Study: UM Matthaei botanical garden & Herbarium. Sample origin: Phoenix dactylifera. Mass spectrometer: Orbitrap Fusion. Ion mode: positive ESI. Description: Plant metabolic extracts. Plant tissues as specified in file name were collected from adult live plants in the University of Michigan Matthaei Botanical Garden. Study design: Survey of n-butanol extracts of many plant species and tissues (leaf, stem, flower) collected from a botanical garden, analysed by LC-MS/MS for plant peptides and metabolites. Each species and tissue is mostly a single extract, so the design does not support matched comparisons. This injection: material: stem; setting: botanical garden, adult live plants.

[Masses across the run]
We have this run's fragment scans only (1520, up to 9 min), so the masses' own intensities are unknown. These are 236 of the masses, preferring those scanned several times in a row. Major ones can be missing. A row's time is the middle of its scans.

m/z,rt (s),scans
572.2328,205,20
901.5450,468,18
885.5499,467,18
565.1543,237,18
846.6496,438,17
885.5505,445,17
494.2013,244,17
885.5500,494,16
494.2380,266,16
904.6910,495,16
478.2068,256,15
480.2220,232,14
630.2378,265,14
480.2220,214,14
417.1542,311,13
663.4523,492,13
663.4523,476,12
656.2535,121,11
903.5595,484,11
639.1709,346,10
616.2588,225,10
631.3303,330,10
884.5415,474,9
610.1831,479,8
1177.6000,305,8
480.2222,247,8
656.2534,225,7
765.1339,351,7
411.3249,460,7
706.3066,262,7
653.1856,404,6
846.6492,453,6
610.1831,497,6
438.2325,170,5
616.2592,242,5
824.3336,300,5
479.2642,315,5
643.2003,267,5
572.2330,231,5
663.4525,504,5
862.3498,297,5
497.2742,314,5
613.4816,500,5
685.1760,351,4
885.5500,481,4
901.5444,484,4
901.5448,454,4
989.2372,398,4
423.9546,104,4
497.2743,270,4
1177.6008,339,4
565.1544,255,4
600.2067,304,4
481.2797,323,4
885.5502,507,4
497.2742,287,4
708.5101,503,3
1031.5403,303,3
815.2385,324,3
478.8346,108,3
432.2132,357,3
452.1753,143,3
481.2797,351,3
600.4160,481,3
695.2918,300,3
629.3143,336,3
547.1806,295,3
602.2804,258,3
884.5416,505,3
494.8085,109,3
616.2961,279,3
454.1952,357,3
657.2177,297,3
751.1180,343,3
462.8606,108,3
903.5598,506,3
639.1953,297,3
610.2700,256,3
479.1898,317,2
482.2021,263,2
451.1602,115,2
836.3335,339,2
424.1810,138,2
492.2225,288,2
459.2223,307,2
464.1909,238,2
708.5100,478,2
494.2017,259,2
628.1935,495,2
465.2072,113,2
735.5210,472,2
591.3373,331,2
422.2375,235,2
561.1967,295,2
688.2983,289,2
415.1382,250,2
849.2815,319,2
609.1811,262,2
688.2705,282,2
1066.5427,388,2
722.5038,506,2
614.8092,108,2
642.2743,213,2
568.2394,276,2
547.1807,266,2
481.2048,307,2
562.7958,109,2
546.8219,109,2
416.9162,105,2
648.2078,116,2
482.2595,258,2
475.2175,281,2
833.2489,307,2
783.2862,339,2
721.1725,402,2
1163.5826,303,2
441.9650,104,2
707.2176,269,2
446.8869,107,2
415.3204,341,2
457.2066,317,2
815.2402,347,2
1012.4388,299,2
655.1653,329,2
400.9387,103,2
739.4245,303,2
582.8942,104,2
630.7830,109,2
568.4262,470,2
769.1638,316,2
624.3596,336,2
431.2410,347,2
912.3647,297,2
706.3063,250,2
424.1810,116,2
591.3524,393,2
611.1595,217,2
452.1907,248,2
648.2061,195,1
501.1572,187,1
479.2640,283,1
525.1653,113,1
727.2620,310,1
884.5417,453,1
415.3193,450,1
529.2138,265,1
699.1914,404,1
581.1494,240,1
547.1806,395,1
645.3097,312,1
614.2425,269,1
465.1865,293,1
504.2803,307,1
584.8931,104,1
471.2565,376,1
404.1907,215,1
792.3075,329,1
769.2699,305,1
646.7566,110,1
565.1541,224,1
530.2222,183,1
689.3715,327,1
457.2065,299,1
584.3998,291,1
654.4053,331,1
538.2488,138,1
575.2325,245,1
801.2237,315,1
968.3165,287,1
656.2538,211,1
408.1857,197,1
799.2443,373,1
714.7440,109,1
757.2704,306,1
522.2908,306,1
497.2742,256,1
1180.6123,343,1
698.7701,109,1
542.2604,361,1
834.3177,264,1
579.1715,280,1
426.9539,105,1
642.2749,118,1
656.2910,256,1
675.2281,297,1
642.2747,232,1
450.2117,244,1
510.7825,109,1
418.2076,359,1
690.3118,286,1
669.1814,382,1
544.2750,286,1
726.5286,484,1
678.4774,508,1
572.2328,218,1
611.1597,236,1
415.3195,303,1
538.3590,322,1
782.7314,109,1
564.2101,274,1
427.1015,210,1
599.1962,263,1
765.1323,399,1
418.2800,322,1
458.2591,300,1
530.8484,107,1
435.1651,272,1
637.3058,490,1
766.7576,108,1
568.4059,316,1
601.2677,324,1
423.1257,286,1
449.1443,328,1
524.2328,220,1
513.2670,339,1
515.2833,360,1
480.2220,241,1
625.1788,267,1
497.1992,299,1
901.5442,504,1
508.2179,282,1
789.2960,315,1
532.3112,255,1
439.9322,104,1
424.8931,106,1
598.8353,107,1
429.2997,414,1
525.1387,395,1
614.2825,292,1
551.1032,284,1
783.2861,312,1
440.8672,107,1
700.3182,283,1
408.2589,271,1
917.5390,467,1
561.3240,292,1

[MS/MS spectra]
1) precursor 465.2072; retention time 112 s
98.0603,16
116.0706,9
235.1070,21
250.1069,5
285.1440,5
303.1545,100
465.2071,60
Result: [M+H]+ of C19H32N2O11; a weak lead is COC1=C(NC(CCC(N)=O)COC2OC(CO)C(O)C(O)C2O)CC(O)(CO)CC1=O or something close to it. (p = 0.51).
Chance of each structure for C19H32N2O11 [M+H]+:
COC1=C(NC(CCC(N)=O)COC2OC(CO)C(O)C(O)C2O)CC(O)(CO)CC1=O, p=38%
COC1=C(NC(CCC(N)=O)COC2C(CO)OC(O)C(O)C2O)CC(O)(CO)CC1=O, p=18%
COC1=C(NC(CO)CCC(N)=O)CC(CO)(OC2C(CO)OC(O)C(O)C2O)CC1=O, p=3%
not listed, p=41%
Annotated peaks:
465.2071 precursor
303.1545 C13H23N2O6+
285.1440 C13H21N2O5+
250.1069 C13H16NO4+
235.1070 C12H15N2O3+
116.0706 C5H10NO2+
98.0603 C5H8NO+

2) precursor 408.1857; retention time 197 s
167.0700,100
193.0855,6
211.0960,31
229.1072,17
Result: [M+NH4]+ of C17H26O10; a weak lead is COc1cc(CC(O)CO)cc(OC)c1OC1OC(CO)C(O)C(O)C1O or something close to it. (p = 0.52).
Chance of each structure for C17H26O10 [M+NH4]+:
COc1cc(CC(O)CO)cc(OC)c1OC1OC(CO)C(O)C(O)C1O, p=45%
Todatriol glucoside, COc1cc(CC(O)COC2OC(CO)C(O)C(O)C2O)cc(O)c1OC, p=10%
COc1cc(CC(O)COC2OC(CO)C(O)C(O)C2O)cc(OC)c1O, p=6%
not listed, p=39%
Annotated peaks:
229.1072 C11H17O5+
211.0960 C11H15O4+
193.0855 C11H13O3+
167.0700 C9H11O3+

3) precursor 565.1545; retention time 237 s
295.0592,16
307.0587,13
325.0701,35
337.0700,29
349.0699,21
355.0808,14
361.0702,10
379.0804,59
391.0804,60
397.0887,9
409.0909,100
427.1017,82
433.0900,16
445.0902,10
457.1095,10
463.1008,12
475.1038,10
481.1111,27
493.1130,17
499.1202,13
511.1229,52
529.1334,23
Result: C26H28O14, seen as [M+H]+. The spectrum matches Isoschaftoside, O=c1cc(-c2ccc(O)cc2)oc2c(C3OC(CO)C(O)C(O)C3O)c(O)c(C3OCC(O)C(O)C3O)c(O)c12 (MSI level 2). Ambiguous: Schaftoside (O=c1cc(-c2ccc(O)cc2)oc2c(C3OCC(O)C(O)C3O)c(O)c(C3OC(CO)C(O)C(O)C3O)c(O)c12) fits too. (Phenylpropanoids and polyketides > Flavonoids).
Annotated peaks:
529.1334 C26H25O12+ (2 H2O lost)
511.1229 C26H23O11+ (3 H2O lost)
493.1130 C26H21O10+
481.1111 C25H21O10+
475.1038 C26H19O9+
463.1008 C25H19O9+
445.0902 C25H17O8+
433.0900 C24H17O8+
427.1017 C22H19O9+
355.0808 C19H15O7+
337.0700 C19H13O6+
325.0701 C18H13O6+
295.0592 C17H11O5+

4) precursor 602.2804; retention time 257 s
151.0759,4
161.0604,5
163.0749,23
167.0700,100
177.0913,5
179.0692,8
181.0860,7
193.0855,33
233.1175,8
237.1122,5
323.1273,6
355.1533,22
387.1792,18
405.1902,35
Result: [M+NH4]+ of C28H40O13; a weak lead is COc1cc(CC(CO)C(COC2OC(CO)C(O)C(O)C2O)Cc2cc(OC)c(O)c(OC)c2)cc(OC)c1O or something close to it. (p = 0.51). Class: Lignan glycosides.
Chance of each structure for C28H40O13 [M+NH4]+:
COc1cc(CC(CO)C(COC2OC(CO)C(O)C(O)C2O)Cc2cc(OC)c(O)c(OC)c2)cc(OC)c1O, p=23%
COCC(Cc1cc(OC)c(O)c(OC)c1)C(COC1OC(CO)C(O)C(O)C1O)Cc1cc(O)c(O)c(OC)c1, p=4%
COc1cc(CC(CO)C(CO)Cc2cc(OC)c(OC3OC(CO)C(O)C(O)C3O)c(OC)c2)cc(OC)c1O, p=3%
not listed, p=70%
Annotated peaks:
405.1902 C22H29O7+
323.1273 C20H19O4+
237.1122 C13H17O4+
233.1175 C14H17O3+
193.0855 C11H13O3+
181.0860 C10H13O3+
177.0913 C11H13O2+
167.0700 C9H11O3+
163.0749 C10H11O2+
161.0604 C10H9O2+
151.0759 C9H11O2+

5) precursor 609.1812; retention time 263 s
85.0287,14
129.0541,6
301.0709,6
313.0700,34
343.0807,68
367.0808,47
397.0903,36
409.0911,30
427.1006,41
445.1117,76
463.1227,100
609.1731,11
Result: [M+H]+ of C28H32O15; a weak lead is COc1cc(-c2cc(=O)c3c(O)c(C4OC(CO)C(O)C(O)C4OC4OC(C)C(O)C(O)C4O)c(O)cc3o2)ccc1O or something close to it. (p = 0.52).
Annotated peaks:
463.1227 C22H23O11+
445.1117 C22H21O10+
427.1006 C22H19O9+
397.0903 C21H17O8+
367.0808 C20H15O7+
343.0807 C18H15O7+
313.0700 C17H13O6+
301.0709 C16H13O6+
129.0541 C6H9O3+
85.0287 C4H5O2+

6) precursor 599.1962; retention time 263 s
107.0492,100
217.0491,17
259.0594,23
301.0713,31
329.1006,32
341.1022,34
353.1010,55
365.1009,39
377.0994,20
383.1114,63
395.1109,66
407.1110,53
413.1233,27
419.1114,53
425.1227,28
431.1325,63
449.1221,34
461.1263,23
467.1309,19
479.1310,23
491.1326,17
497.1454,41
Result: Likely Phloretin + C-Hex, C-Hex, O=C(CCc1ccc(O)cc1)c1c(O)c(C2OC(CO)C(O)C(O)C2O)c(O)c(C2OC(CO)C(O)C(O)C2O)c1O (C27H34O15, [M+H]+).

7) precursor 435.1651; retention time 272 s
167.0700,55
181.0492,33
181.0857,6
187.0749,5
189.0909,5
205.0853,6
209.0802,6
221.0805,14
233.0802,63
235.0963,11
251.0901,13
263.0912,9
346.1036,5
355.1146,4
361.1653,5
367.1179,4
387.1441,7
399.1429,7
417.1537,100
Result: [M+H]+ of C22H26O9; a weak lead is Ciwujiatone, COc1cc(C(=O)C2COC(c3cc(OC)c(O)c(OC)c3)C2CO)cc(OC)c1O or something close to it. (p = 0.52). Class: Furanoid lignans.
Chance of each structure for C22H26O9 [M+H]+:
Ciwujiatone, COc1cc(C(=O)C2COC(c3cc(OC)c(O)c(OC)c3)C2CO)cc(OC)c1O, p=37%
COc1cc(C2OCC3C2COC3(O)c2cc(OC)c(O)c(OC)c2)cc(OC)c1O (in silico), p=3%
not listed, p=60%
Annotated peaks:
417.1537 C22H25O8+ (H2O lost)
399.1429 C22H23O7+ (2 H2O lost)
387.1441 C21H23O7+ (CH4O2 lost)
367.1179 C21H19O6+
361.1653 C20H25O6+ (C2H2O3 lost)
263.0912 C14H15O5+
235.0963 C13H15O4+
233.0802 C13H13O4+
221.0805 C12H13O4+
209.0802 C11H13O4+
205.0853 C12H13O3+
189.0909 C12H13O2+
187.0749 C12H11O2+
181.0857 C10H13O3+
181.0492 C9H9O4+
167.0700 C9H11O3+

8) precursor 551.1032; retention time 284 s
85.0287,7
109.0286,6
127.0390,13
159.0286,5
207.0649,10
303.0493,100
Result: Putatively Quercetin 3-O-malonylglucoside (C24H22O15, [M+H]+): O=C(O)CC(=O)OCC1OC(Oc2c(-c3ccc(O)c(O)c3)oc3cc(O)cc(O)c3c2=O)C(O)C(O)C1O Regioisomers cannot be ruled out by MS2. Compound class: Flavonoids.
Annotated peaks:
303.0493 C15H11O7+
159.0286 C6H7O5+
127.0390 C6H7O3+
109.0286 C6H5O2+
85.0287 C4H5O2+

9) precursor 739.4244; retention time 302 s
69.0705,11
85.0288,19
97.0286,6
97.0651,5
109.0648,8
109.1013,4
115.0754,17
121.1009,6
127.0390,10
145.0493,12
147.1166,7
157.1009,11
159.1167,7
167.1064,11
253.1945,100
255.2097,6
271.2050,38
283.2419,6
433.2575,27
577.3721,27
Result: [M+H-H2O]+ of C39H64O14; a weak lead is CC(CCC1(O)OC2CC3C4CC=C5CC(OC6OC(CO)C(O)C(O)C6O)CCC5(C)C4CCC3(C)C2C1C)COC1OC(CO)C(O)C(O)C1O or something close to it. (p = 0.51). Class: Steroids and steroid derivatives.
Chance of each structure:
CC(CCC1(O)OC2CC3C4CC=C5CC(OC6OC(CO)C(O)C(O)C6O)CCC5(C)C4CCC3(C)C2C1C)COC1OC(CO)C(O)C(O)C1O as [M+H-H2O]+, p=13%
Funkioside C, CC1CCC2(OC1)OC1CC3C4CC=C5CC(OC6OC(CO)C(OC7OC(CO)C(O)C(O)C7O)C(O)C6O)CCC5(C)C4CCC3(C)C1C2C as [M+H]+, p=13%
Melongoside F, CC1CCC2(OC1)OC1CC3C4CC=C5CC(OC6OC(CO)C(O)C(O)C6OC6OC(CO)C(O)C(O)C6O)CCC5(C)C4CCC3(C)C1C2C as [M+H]+, p=7%
CC1CCC2(OC1)OC1CC3C4CC=C5CC(OC6OC(CO)C(O)C(OC7OC(CO)C(O)C(O)C7O)C6O)CCC5(C)C4CCC3(C)C1C2C as [M+H]+, p=4%
not listed, p=63%
Annotated peaks:
577.3721 C33H53O8+
433.2575 C25H37O6+
283.2419 C21H31+
271.2050 C19H27O+
255.2097 C19H27+
253.1945 C19H25+
167.1064 C10H15O2+
159.1167 C12H15+
157.1009 C12H13+
147.1166 C11H15+
145.0493 C6H9O4+
127.0390 C6H7O3+
121.1009 C9H13+
115.0754 C6H11O2+
109.1013 C8H13+
109.0648 C7H9O+
97.0651 C6H9O+
97.0286 C5H5O2+
85.0288 C4H5O2+
69.0705 C5H9+

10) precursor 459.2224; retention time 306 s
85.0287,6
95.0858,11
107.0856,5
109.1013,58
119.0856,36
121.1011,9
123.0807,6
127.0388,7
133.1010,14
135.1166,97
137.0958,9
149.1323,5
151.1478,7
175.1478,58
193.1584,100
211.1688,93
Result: [M+H]+ of C22H34O10; a weak lead is CC1=CC(=O)CC(C)(C)C1CCC(C)OC1OC(COC(=O)CC(=O)O)C(O)C(O)C1O or something close to it. (p = 0.70). Class: Fatty Acyls.
Annotated peaks:
211.1688 C13H23O2+
193.1584 C13H21O+
175.1478 C13H19+
151.1478 C11H19+
149.1323 C11H17+
137.0958 C9H13O+
135.1166 C10H15+
133.1010 C10H13+
127.0388 C6H7O3+
123.0807 C8H11O+
121.1011 C9H13+
119.0856 C9H11+
109.1013 C8H13+
107.0856 C8H11+
95.0858 C7H11+
85.0287 C4H5O2+

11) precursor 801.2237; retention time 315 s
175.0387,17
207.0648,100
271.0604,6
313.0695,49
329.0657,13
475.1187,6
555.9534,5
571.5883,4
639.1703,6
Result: [M+H]+ of C38H40O19; a weak lead is 6'''-O-Sinapoylsaponarin, COc1cc(C=CC(=O)OCC2OC(Oc3cc4oc(-c5ccc(O)cc5)cc(=O)c4c(O)c3C3OC(CO)C(O)C(O)C3O)C(O)C(O)C2O)cc(OC)c1O or something close to it. (p = 0.52). Class: Flavonoids.
Chance of each structure for C38H40O19 [M+H]+:
6'''-O-Sinapoylsaponarin, COc1cc(C=CC(=O)OCC2OC(Oc3cc4oc(-c5ccc(O)cc5)cc(=O)c4c(O)c3C3OC(CO)C(O)C(O)C3O)C(O)C(O)C2O)cc(OC)c1O, p=10%
2''-O-(6-sinapoylglucosyl)isovitexin, COc1cc(C=CC(=O)OCC2OC(OC3C(c4c(O)cc5oc(-c6ccc(O)cc6)cc(=O)c5c4O)OC(CO)C(O)C3O)C(O)C(O)C2O)cc(OC)c1O, p=7%
not listed, p=83%
Annotated peaks:
639.1703 C32H31O14+
329.0657 C17H13O7+
313.0695 C17H13O6+
271.0604 C15H11O5+
207.0648 C11H11O4+
175.0387 C10H7O3+

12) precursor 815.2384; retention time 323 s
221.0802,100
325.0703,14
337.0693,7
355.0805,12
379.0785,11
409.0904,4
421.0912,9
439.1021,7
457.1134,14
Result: [M+H]+ of C39H42O19; a weak lead is Spinosin 6'''-(E)-sinapoyl ester, COc1cc(C=CC(=O)OCC2OC(OC3C(c4c(OC)cc5oc(-c6ccc(O)cc6)cc(=O)c5c4O)OC(CO)C(O)C3O)C(O)C(O)C2O)cc(OC)c1O or something close to it. (p = 0.51). Class: Flavonoids.
Annotated peaks:
457.1134 C23H21O10+
439.1021 C23H19O9+
421.0912 C23H17O8+
409.0904 C22H17O8+
355.0805 C19H15O7+
337.0693 C19H13O6+
325.0703 C18H13O6+
221.0802 C12H13O4+

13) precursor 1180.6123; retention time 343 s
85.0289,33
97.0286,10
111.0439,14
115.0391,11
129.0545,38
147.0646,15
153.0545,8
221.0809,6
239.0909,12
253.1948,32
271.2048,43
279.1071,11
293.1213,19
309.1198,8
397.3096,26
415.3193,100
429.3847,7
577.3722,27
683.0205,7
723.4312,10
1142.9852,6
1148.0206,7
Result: [M+NH4]+ of C56H90O25; probably CC1=C(CCC(C)COC2OC(CO)C(O)C(O)C2O)OC2CC3C4CC=C5CC(OC6OC(CO)C(OC7OC(COC8OC(C)C(O)C(O)C8O)C(O)C7O)C(O)C6OC6OC(C)C(O)C(O)C6O)CCC5(C)C4CCC3(C)C12 or a near isomer. (p = 0.74). Class: Steroids and steroid derivatives.
Annotated peaks:
723.4312 C39H63O12+
415.3193 C27H43O3+
397.3096 C27H41O2+
309.1198 C12H21O9+
293.1213 C22H15N+•
279.1071 C11H19O8+
271.2048 C19H27O+
253.1948 C19H25+
239.0909 C12H15O5+
221.0809 C12H13O4+
153.0545 C8H9O3+
147.0646 C6H11O4+
129.0545 C6H9O3+
115.0391 C5H7O3+
111.0439 C6H7O2+
97.0286 C5H5O2+
85.0289 C4H5O2+

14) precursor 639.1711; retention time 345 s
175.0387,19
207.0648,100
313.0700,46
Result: [M+H]+ of C32H30O14; a weak lead is COc1cc(C=CC(=O)OC2C(c3c(O)cc4oc(-c5ccc(O)cc5)cc(=O)c4c3O)OC(CO)C(O)C2O)cc(OC)c1O or something close to it. (p = 0.53). Class: Flavonoids.
Chance of each structure for C32H30O14 [M+H]+:
COc1cc(C=CC(=O)OC2C(c3c(O)cc4oc(-c5ccc(O)cc5)cc(=O)c4c3O)OC(CO)C(O)C2O)cc(OC)c1O, p=35%
COc1cc(C=CC(=O)Oc2cc3oc(-c4ccc(O)cc4)cc(=O)c3c(O)c2C2OC(CO)C(O)C(O)C2O)cc(OC)c1O, p=4%
COc1cc(C=CC(=O)OCC2OC(c3c(O)cc4oc(-c5ccc(O)cc5)cc(=O)c4c3O)C(O)C(O)C2O)cc(OC)c1O (in silico), p=3%
not listed, p=58%
Annotated peaks:
313.0700 C17H13O6+
207.0648 C11H11O4+
175.0387 C10H7O3+

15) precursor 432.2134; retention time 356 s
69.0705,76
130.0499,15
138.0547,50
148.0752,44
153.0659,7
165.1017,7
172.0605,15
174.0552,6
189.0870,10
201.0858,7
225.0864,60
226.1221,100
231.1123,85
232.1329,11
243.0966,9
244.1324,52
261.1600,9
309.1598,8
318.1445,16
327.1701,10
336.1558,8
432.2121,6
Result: [M+H]+ of C22H29N3O6; best candidate, uncertain: Citrinamide A, C=CC(C)(C)C(=O)Nc1ccccc1C(=O)CCNC(=O)CCC(NC(C)=O)C(=O)O. (p = 0.66). Class: Carboxylic acids and derivatives.
Chance of each structure for C22H29N3O6 [M+H]+:
Citrinamide A, C=CC(C)(C)C(=O)Nc1ccccc1C(=O)CCNC(=O)CCC(NC(C)=O)C(=O)O, p=66%
not listed, p=34%
Annotated peaks:
432.2121 precursor
336.1558 C16H22N3O5+ (C6H8O lost)
327.1701 C19H23N2O3+
318.1445 C16H20N3O4+
309.1598 C19H21N2O2+
261.1600 C15H21N2O2+
244.1324 C15H18NO2+
243.0966 C10H15N2O5+
232.1329 C14H18NO2+
231.1123 C13H15N2O2+
226.1221 C15H16NO+
225.0864 C10H13N2O4+
189.0870 C7H13N2O4+
174.0552 C10H8NO2+
172.0605 C7H10NO4+
165.1017 C9H13N2O+
153.0659 C7H9N2O2+
148.0752 C9H10NO+
138.0547 C7H8NO2+
130.0499 C5H8NO3+
69.0705 C5H9+

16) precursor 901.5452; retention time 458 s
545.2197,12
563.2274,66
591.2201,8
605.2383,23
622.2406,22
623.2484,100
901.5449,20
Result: [M+H]+ of C55H72N4O7; a weak lead is C=CC1=C(C)C2=NC1=CC1=NC(=C(CC)C1=CO)C=c1[nH]c3c(c1C)C(=O)C(O)(C(=O)OC)C=3C1=NC(=C2)C(C)C1CCC(=O)OCC=C(C)CCCC(C)CCCC(C)CCCC(C)C or something close to it. (p = 0.51).
Annotated peaks:
901.5449 precursor
623.2484 C35H35N4O7+
622.2406 C35H34N4O7+•
605.2383 C35H33N4O6+
563.2274 C33H31N4O5+
545.2197 C33H29N4O4+

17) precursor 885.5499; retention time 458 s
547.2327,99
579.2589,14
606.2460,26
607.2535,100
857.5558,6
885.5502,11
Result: [M+H]+ of C55H72N4O6; a weak lead is Pheophytin-b, C=Cc1c(C)c2cc3nc(c4c5[nH]c(cc6nc(cc1[nH]2)C(C=O)=C6CC)c(C)c5C(=O)C4C(=O)OC)C(CCC(=O)OCC=C(C)CCCC(C)CCCC(C)CCCC(C)C)C3C or something close to it. (p = 0.67). Class: Tetrapyrroles and derivatives.
Annotated peaks:
885.5502 precursor
857.5558 C54H73N4O5+ (CO lost)
607.2535 C35H35N4O6+
606.2460 C35H34N4O6+•
579.2589 C34H35N4O5+
547.2327 C33H31N4O4+

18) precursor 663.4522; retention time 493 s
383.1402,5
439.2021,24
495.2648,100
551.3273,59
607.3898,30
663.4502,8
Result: Putatively Tris(2,4-di-tert-butylphenyl)phosphate (C42H63O4P, [M+H]+): CC(C)(C)c1ccc(OP(=O)(Oc2ccc(C(C)(C)C)cc2C(C)(C)C)Oc2ccc(C(C)(C)C)cc2C(C)(C)C)c(C(C)(C)C)c1. Class: Organic acids and derivatives > Organic phosphoric acids and derivatives.
Annotated peaks:
663.4502 precursor
607.3898 C38H56O4P+ (C4H8 lost)
551.3273 C34H48O4P+
495.2648 C30H40O4P+
439.2021 C26H32O4P+
383.1402 C22H24O4P+

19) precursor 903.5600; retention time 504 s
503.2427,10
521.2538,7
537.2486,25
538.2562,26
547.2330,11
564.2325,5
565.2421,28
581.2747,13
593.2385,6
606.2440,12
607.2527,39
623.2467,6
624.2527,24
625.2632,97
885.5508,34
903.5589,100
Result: [M+H]+ of C55H74N4O7; a weak lead is C=Cc1c(C)c2cc3nc(c4c5nc(cc6[nH]c(cc1[nH]2)c(C)c6CC)C(C)=C5C(=O)OC4(O)C(=O)OC)C(CCC(=O)OCC=C(C)CCCC(C)CCCC(C)CCCC(C)C)C3C or something close to it. (p = 0.62). Class: Tetrapyrroles and derivatives.
Annotated peaks:
903.5589 precursor
885.5508 C55H73N4O6+ (H2O lost)
625.2632 C35H37N4O7+
607.2527 C35H35N4O6+
593.2385 C34H33N4O6+
581.2747 C34H37N4O5+
547.2330 C33H31N4O4+
538.2562 C29H36N3O7+
537.2486 C32H33N4O4+

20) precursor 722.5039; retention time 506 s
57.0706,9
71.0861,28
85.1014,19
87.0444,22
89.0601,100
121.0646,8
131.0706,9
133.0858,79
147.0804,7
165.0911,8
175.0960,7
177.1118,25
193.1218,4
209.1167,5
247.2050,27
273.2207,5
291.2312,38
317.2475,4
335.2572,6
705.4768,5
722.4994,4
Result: [M+NH4]+ of C37H68O12; a weak lead is CCCCCCCCCc1ccc(OCCOCCOCCOCCOCCOCCOCCOCCOCCOCCOCCO)cc1 or something close to it. (p = 0.52). Class: Phenol ethers.
Chance of each structure for C37H68O12 [M+NH4]+:
CCCCCCCCCc1ccc(OCCOCCOCCOCCOCCOCCOCCOCCOCCOCCOCCO)cc1, p=37%
CCCCCCC(C)(C)c1ccc(OCCOCCOCCOCCOCCOCCOCCOCCOCCOCCOCCO)cc1, p=11%
CCC(C)CCC(CC)c1ccc(OCCOCCOCCOCCOCCOCCOCCOCCOCCOCCOCCO)cc1, p=6%
not listed, p=46%
Annotated peaks:
722.4994 precursor
705.4768 C37H69O12+ (NH3 lost)
335.2572 C21H35O3+
317.2475 C21H33O2+
291.2312 C19H31O2+
273.2207 C19H29O+
247.2050 C17H27O+
209.1167 C12H17O3+
193.1218 C12H17O2+
177.1118 C8H17O4+
175.0960 C8H15O4+
165.0911 C10H13O2+
147.0804 C10H11O+
133.0858 C6H13O3+
131.0706 C6H11O3+
121.0646 C8H9O+
89.0601 C4H9O2+
87.0444 C4H7O2+
85.1014 C6H13+
71.0861 C5H11+
57.0706 C4H9+

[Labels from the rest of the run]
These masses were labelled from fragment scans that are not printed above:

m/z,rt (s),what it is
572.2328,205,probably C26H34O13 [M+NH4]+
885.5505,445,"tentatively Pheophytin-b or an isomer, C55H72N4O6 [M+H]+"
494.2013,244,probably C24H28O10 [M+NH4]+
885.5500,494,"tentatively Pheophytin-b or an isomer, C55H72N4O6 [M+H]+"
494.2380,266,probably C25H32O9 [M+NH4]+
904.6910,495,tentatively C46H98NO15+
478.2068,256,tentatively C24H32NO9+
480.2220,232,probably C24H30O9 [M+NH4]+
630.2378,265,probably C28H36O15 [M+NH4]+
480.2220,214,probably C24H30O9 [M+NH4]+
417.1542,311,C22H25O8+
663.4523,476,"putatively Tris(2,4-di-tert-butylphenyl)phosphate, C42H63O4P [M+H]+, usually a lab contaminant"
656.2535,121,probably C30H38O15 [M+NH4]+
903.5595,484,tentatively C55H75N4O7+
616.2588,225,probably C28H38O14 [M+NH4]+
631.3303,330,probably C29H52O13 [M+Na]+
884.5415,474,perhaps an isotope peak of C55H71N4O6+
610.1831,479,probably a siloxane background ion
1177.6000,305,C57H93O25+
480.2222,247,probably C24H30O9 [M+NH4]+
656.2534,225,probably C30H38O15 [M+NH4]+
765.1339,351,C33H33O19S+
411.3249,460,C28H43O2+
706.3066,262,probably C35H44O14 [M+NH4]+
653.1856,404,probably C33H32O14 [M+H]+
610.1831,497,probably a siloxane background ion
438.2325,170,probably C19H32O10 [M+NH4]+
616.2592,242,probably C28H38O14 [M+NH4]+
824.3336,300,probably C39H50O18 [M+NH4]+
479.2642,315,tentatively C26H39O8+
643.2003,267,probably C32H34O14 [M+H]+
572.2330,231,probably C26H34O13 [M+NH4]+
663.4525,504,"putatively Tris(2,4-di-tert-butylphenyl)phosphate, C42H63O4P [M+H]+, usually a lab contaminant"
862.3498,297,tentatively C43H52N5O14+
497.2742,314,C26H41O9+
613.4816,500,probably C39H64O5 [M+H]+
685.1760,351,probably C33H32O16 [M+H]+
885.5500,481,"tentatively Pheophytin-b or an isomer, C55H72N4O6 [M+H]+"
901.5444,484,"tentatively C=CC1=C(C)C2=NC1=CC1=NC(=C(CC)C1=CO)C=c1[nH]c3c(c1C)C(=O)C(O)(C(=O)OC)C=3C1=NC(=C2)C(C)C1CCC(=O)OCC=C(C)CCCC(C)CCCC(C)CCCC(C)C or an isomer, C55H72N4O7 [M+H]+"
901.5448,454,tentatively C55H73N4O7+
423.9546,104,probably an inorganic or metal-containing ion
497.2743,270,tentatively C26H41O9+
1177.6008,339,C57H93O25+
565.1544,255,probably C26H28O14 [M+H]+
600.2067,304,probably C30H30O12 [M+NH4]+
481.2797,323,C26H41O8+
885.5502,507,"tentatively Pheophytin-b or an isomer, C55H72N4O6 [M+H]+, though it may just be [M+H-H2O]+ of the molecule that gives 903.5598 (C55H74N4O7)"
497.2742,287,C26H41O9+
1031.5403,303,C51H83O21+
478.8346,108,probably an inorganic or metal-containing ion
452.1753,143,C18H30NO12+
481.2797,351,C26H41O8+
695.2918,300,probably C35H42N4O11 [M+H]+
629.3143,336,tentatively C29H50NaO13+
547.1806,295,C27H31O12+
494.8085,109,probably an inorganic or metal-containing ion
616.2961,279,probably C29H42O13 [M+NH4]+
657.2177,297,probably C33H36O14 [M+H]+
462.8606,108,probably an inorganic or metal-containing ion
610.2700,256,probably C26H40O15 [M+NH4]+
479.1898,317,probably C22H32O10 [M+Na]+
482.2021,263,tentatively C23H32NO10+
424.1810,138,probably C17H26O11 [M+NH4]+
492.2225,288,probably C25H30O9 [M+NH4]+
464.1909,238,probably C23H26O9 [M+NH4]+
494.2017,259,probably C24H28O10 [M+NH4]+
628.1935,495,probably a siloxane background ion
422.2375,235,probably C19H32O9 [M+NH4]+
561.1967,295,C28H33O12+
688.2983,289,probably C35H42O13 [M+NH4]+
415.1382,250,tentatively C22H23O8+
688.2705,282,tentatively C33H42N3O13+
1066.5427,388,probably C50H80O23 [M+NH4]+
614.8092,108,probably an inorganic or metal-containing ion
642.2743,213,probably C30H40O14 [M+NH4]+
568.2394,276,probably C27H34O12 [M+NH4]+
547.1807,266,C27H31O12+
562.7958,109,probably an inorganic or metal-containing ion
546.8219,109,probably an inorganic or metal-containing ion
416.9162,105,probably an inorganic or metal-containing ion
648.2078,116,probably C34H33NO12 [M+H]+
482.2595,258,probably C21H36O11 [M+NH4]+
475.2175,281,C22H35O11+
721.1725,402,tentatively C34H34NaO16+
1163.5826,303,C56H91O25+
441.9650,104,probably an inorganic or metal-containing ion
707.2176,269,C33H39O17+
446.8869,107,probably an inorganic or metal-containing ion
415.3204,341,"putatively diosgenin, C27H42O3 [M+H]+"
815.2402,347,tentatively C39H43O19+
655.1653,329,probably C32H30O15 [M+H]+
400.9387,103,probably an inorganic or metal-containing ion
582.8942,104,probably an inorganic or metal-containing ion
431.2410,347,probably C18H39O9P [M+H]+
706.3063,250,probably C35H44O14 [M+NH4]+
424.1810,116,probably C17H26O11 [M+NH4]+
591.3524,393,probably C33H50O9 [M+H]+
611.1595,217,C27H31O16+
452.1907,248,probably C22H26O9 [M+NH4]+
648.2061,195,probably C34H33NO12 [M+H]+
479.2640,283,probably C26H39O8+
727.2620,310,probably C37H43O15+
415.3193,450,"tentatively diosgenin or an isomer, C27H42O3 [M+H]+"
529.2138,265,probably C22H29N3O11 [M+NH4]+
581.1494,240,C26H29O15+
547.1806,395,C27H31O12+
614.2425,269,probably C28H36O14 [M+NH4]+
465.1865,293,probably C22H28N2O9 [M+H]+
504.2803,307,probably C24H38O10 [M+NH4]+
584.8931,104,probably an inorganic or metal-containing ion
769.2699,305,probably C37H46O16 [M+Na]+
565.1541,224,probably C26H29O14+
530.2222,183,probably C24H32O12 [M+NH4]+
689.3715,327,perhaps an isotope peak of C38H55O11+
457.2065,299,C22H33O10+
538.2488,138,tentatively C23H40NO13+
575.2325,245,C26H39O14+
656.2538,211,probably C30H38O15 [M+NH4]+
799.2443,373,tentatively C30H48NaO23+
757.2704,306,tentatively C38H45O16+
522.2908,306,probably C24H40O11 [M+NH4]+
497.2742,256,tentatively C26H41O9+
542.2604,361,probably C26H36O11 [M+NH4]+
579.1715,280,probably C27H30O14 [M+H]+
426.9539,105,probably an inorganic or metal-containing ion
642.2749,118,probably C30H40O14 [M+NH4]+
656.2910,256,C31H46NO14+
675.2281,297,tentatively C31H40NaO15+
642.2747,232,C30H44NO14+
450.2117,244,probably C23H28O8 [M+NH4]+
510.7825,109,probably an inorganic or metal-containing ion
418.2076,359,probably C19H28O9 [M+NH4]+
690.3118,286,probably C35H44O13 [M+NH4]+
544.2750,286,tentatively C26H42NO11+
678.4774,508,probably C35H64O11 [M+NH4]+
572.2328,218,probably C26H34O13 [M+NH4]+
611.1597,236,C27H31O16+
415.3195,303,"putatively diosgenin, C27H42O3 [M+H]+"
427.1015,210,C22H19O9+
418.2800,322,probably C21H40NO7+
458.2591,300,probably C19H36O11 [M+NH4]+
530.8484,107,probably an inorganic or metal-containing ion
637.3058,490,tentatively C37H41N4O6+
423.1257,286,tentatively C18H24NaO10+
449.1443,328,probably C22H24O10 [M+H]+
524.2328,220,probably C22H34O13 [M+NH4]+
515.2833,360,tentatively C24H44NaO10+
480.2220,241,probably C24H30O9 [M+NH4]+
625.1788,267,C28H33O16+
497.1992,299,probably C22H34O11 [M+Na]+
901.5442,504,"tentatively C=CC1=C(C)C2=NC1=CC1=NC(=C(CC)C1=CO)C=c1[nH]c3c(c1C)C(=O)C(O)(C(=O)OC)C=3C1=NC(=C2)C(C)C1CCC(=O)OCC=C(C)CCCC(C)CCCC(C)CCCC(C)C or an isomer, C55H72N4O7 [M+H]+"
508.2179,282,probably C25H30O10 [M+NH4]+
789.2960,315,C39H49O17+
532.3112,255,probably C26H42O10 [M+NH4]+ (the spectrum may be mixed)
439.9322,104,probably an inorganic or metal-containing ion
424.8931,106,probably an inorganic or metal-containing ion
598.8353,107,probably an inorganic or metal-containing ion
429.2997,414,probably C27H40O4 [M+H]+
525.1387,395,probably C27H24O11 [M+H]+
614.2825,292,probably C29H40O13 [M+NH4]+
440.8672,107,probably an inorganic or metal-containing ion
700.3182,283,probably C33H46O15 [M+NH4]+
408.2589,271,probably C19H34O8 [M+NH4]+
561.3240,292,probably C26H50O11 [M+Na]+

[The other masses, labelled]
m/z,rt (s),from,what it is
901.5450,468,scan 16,"tentatively C=CC1=C(C)C2=NC1=CC1=NC(=C(CC)C1=CO)C=c1[nH]c3c(c1C)C(=O)C(O)(C(=O)OC)C=3C1=NC(=C2)C(C)C1CCC(=O)OCC=C(C)CCCC(C)CCCC(C)CCCC(C)C or an isomer, C55H72N4O7 [M+H]+"
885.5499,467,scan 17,"tentatively Pheophytin-b or an isomer, C55H72N4O6 [M+H]+"
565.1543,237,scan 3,"putatively Isoschaftoside or an isomer, C26H28O14 [M+H]+"
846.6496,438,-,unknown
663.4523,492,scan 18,"putatively Tris(2,4-di-tert-butylphenyl)phosphate, C42H63O4P [M+H]+, usually a lab contaminant"
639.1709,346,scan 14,"tentatively COc1cc(C=CC(=O)OC2C(c3c(O)cc4oc(-c5ccc(O)cc5)cc(=O)c4c3O)OC(CO)C(O)C2O)cc(OC)c1O or an isomer, C32H30O14 [M+H]+"
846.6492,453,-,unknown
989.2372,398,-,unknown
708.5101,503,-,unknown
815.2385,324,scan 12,"tentatively Spinosin 6'''-(E)-sinapoyl ester or an isomer, C39H42O19 [M+H]+"
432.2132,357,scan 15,"tentatively Citrinamide A, C22H29N3O6 [M+H]+"
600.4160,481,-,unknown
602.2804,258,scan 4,"tentatively COc1cc(CC(CO)C(COC2OC(CO)C(O)C(O)C2O)Cc2cc(OC)c(O)c(OC)c2)cc(OC)c1O or an isomer, C28H40O13 [M+NH4]+"
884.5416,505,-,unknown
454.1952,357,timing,probably [M+Na]+ of the molecule that gives 432.2132 (tentatively Citrinamide A)
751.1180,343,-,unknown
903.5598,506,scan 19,"tentatively C=Cc1c(C)c2cc3nc(c4c5nc(cc6[nH]c(cc1[nH]2)c(C)c6CC)C(C)=C5C(=O)OC4(O)C(=O)OC)C(CCC(=O)OCC=C(C)CCCC(C)CCCC(C)CCCC(C)C)C3C or an isomer, C55H74N4O7 [M+H]+"
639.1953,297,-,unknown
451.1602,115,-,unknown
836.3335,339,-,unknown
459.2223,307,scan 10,"tentatively CC1=CC(=O)CC(C)(C)C1CCC(C)OC1OC(COC(=O)CC(=O)O)C(O)C(O)C1O or an isomer, C22H34O10 [M+H]+"
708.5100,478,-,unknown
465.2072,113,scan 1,"tentatively COC1=C(NC(CCC(N)=O)COC2OC(CO)C(O)C(O)C2O)CC(O)(CO)CC1=O or an isomer, C19H32N2O11 [M+H]+"
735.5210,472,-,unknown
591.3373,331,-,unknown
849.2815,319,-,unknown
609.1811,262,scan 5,"tentatively COc1cc(-c2cc(=O)c3c(O)c(C4OC(CO)C(O)C(O)C4OC4OC(C)C(O)C(O)C4O)c(O)cc3o2)ccc1O or an isomer, C28H32O15 [M+H]+"
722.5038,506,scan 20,"tentatively CCCCCCCCCc1ccc(OCCOCCOCCOCCOCCOCCOCCOCCOCCOCCOCCO)cc1 or an isomer, C37H68O12 [M+NH4]+, usually a lab contaminant"
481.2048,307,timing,probably [M+Na]+ of the molecule that gives 459.2223 (C22H34O10)
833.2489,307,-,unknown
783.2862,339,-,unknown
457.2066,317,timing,probably [M+H]+ of the molecule that gives 479.1898 (C22H32O10)
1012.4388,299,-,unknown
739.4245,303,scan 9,"tentatively CC(CCC1(O)OC2CC3C4CC=C5CC(OC6OC(CO)C(O)C(O)C6O)CCC5(C)C4CCC3(C)C2C1C)COC1OC(CO)C(O)C(O)C1O or an isomer, C39H64O14 [M+H-H2O]+"
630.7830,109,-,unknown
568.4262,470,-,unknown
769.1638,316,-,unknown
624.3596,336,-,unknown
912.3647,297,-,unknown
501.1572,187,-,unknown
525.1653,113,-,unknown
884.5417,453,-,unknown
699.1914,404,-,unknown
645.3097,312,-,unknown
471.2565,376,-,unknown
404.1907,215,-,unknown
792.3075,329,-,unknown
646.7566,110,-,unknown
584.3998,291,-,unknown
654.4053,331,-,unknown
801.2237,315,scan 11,"tentatively 6'''-O-Sinapoylsaponarin or an isomer, C38H40O19 [M+H]+"
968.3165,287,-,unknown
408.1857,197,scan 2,"tentatively COc1cc(CC(O)CO)cc(OC)c1OC1OC(CO)C(O)C(O)C1O or an isomer, C17H26O10 [M+NH4]+"
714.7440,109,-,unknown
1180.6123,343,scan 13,"likely CC1=C(CCC(C)COC2OC(CO)C(O)C(O)C2O)OC2CC3C4CC=C5CC(OC6OC(CO)C(OC7OC(COC8OC(C)C(O)C(O)C8O)C(O)C7O)C(O)C6OC6OC(C)C(O)C(O)C6O)CCC5(C)C4CCC3(C)C12 or an isomer, C56H90O25 [M+NH4]+"
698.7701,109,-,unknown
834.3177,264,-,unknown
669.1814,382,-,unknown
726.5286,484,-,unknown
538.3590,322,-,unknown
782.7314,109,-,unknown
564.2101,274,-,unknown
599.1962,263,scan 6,"likely Phloretin + C-Hex, C-Hex, C27H34O15 [M+H]+"
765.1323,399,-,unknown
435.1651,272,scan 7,"tentatively Ciwujiatone or an isomer, C22H26O9 [M+H]+"
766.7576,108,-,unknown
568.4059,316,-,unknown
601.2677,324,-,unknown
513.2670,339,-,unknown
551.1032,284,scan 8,"putatively Quercetin 3-O-malonylglucoside or an isomer, C24H22O15 [M+H]+"
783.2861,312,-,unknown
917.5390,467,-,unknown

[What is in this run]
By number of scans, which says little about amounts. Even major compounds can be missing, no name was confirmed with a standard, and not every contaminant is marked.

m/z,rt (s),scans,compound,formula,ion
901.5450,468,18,tentatively C=CC1=C(C)C2=NC1=CC1=NC(=C(CC)C1=CO)C=c1[nH]c3c(c1C)C(=O)C(O)(C(=O)OC)C=3C1=NC(=C2)C(C)C1CCC(=O)OCC=C(C)CCCC(C)CCCC(C)CCCC(C)C or an isomer,C55H72N4O7,[M+H]+
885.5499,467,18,tentatively Pheophytin-b or an isomer,C55H72N4O6,[M+H]+
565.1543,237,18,putatively Isoschaftoside or an isomer,C26H28O14,[M+H]+
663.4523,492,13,"putatively Tris(2,4-di-tert-butylphenyl)phosphate, usually a lab contaminant",C42H63O4P,[M+H]+
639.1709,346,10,tentatively COc1cc(C=CC(=O)OC2C(c3c(O)cc4oc(-c5ccc(O)cc5)cc(=O)c4c3O)OC(CO)C(O)C2O)cc(OC)c1O or an isomer,C32H30O14,[M+H]+
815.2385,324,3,tentatively Spinosin 6'''-(E)-sinapoyl ester or an isomer,C39H42O19,[M+H]+
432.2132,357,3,tentatively Citrinamide A,C22H29N3O6,[M+H]+
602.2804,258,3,tentatively COc1cc(CC(CO)C(COC2OC(CO)C(O)C(O)C2O)Cc2cc(OC)c(O)c(OC)c2)cc(OC)c1O or an isomer,C28H40O13,[M+NH4]+
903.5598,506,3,tentatively C=Cc1c(C)c2cc3nc(c4c5nc(cc6[nH]c(cc1[nH]2)c(C)c6CC)C(C)=C5C(=O)OC4(O)C(=O)OC)C(CCC(=O)OCC=C(C)CCCC(C)CCCC(C)CCCC(C)C)C3C or an isomer,C55H74N4O7,[M+H]+
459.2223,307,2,tentatively CC1=CC(=O)CC(C)(C)C1CCC(C)OC1OC(COC(=O)CC(=O)O)C(O)C(O)C1O or an isomer,C22H34O10,[M+H]+
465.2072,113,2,tentatively COC1=C(NC(CCC(N)=O)COC2OC(CO)C(O)C(O)C2O)CC(O)(CO)CC1=O or an isomer,C19H32N2O11,[M+H]+
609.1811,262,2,tentatively COc1cc(-c2cc(=O)c3c(O)c(C4OC(CO)C(O)C(O)C4OC4OC(C)C(O)C(O)C4O)c(O)cc3o2)ccc1O or an isomer,C28H32O15,[M+H]+
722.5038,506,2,"tentatively CCCCCCCCCc1ccc(OCCOCCOCCOCCOCCOCCOCCOCCOCCOCCOCCO)cc1 or an isomer, usually a lab contaminant",C37H68O12,[M+NH4]+
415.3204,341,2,putatively diosgenin,C27H42O3,[M+H]+
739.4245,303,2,tentatively CC(CCC1(O)OC2CC3C4CC=C5CC(OC6OC(CO)C(O)C(O)C6O)CCC5(C)C4CCC3(C)C2C1C)COC1OC(CO)C(O)C(O)C1O or an isomer,C39H64O14,[M+H-H2O]+
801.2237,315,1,tentatively 6'''-O-Sinapoylsaponarin or an isomer,C38H40O19,[M+H]+
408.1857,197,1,tentatively COc1cc(CC(O)CO)cc(OC)c1OC1OC(CO)C(O)C(O)C1O or an isomer,C17H26O10,[M+NH4]+
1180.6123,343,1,likely CC1=C(CCC(C)COC2OC(CO)C(O)C(O)C2O)OC2CC3C4CC=C5CC(OC6OC(CO)C(OC7OC(COC8OC(C)C(O)C(O)C8O)C(O)C7O)C(O)C6OC6OC(C)C(O)C(O)C6O)CCC5(C)C4CCC3(C)C12 or an isomer,C56H90O25,[M+NH4]+
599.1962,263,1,"likely Phloretin + C-Hex, C-Hex",C27H34O15,[M+H]+
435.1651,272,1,tentatively Ciwujiatone or an isomer,C22H26O9,[M+H]+
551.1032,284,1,putatively Quercetin 3-O-malonylglucoside or an isomer,C24H22O15,[M+H]+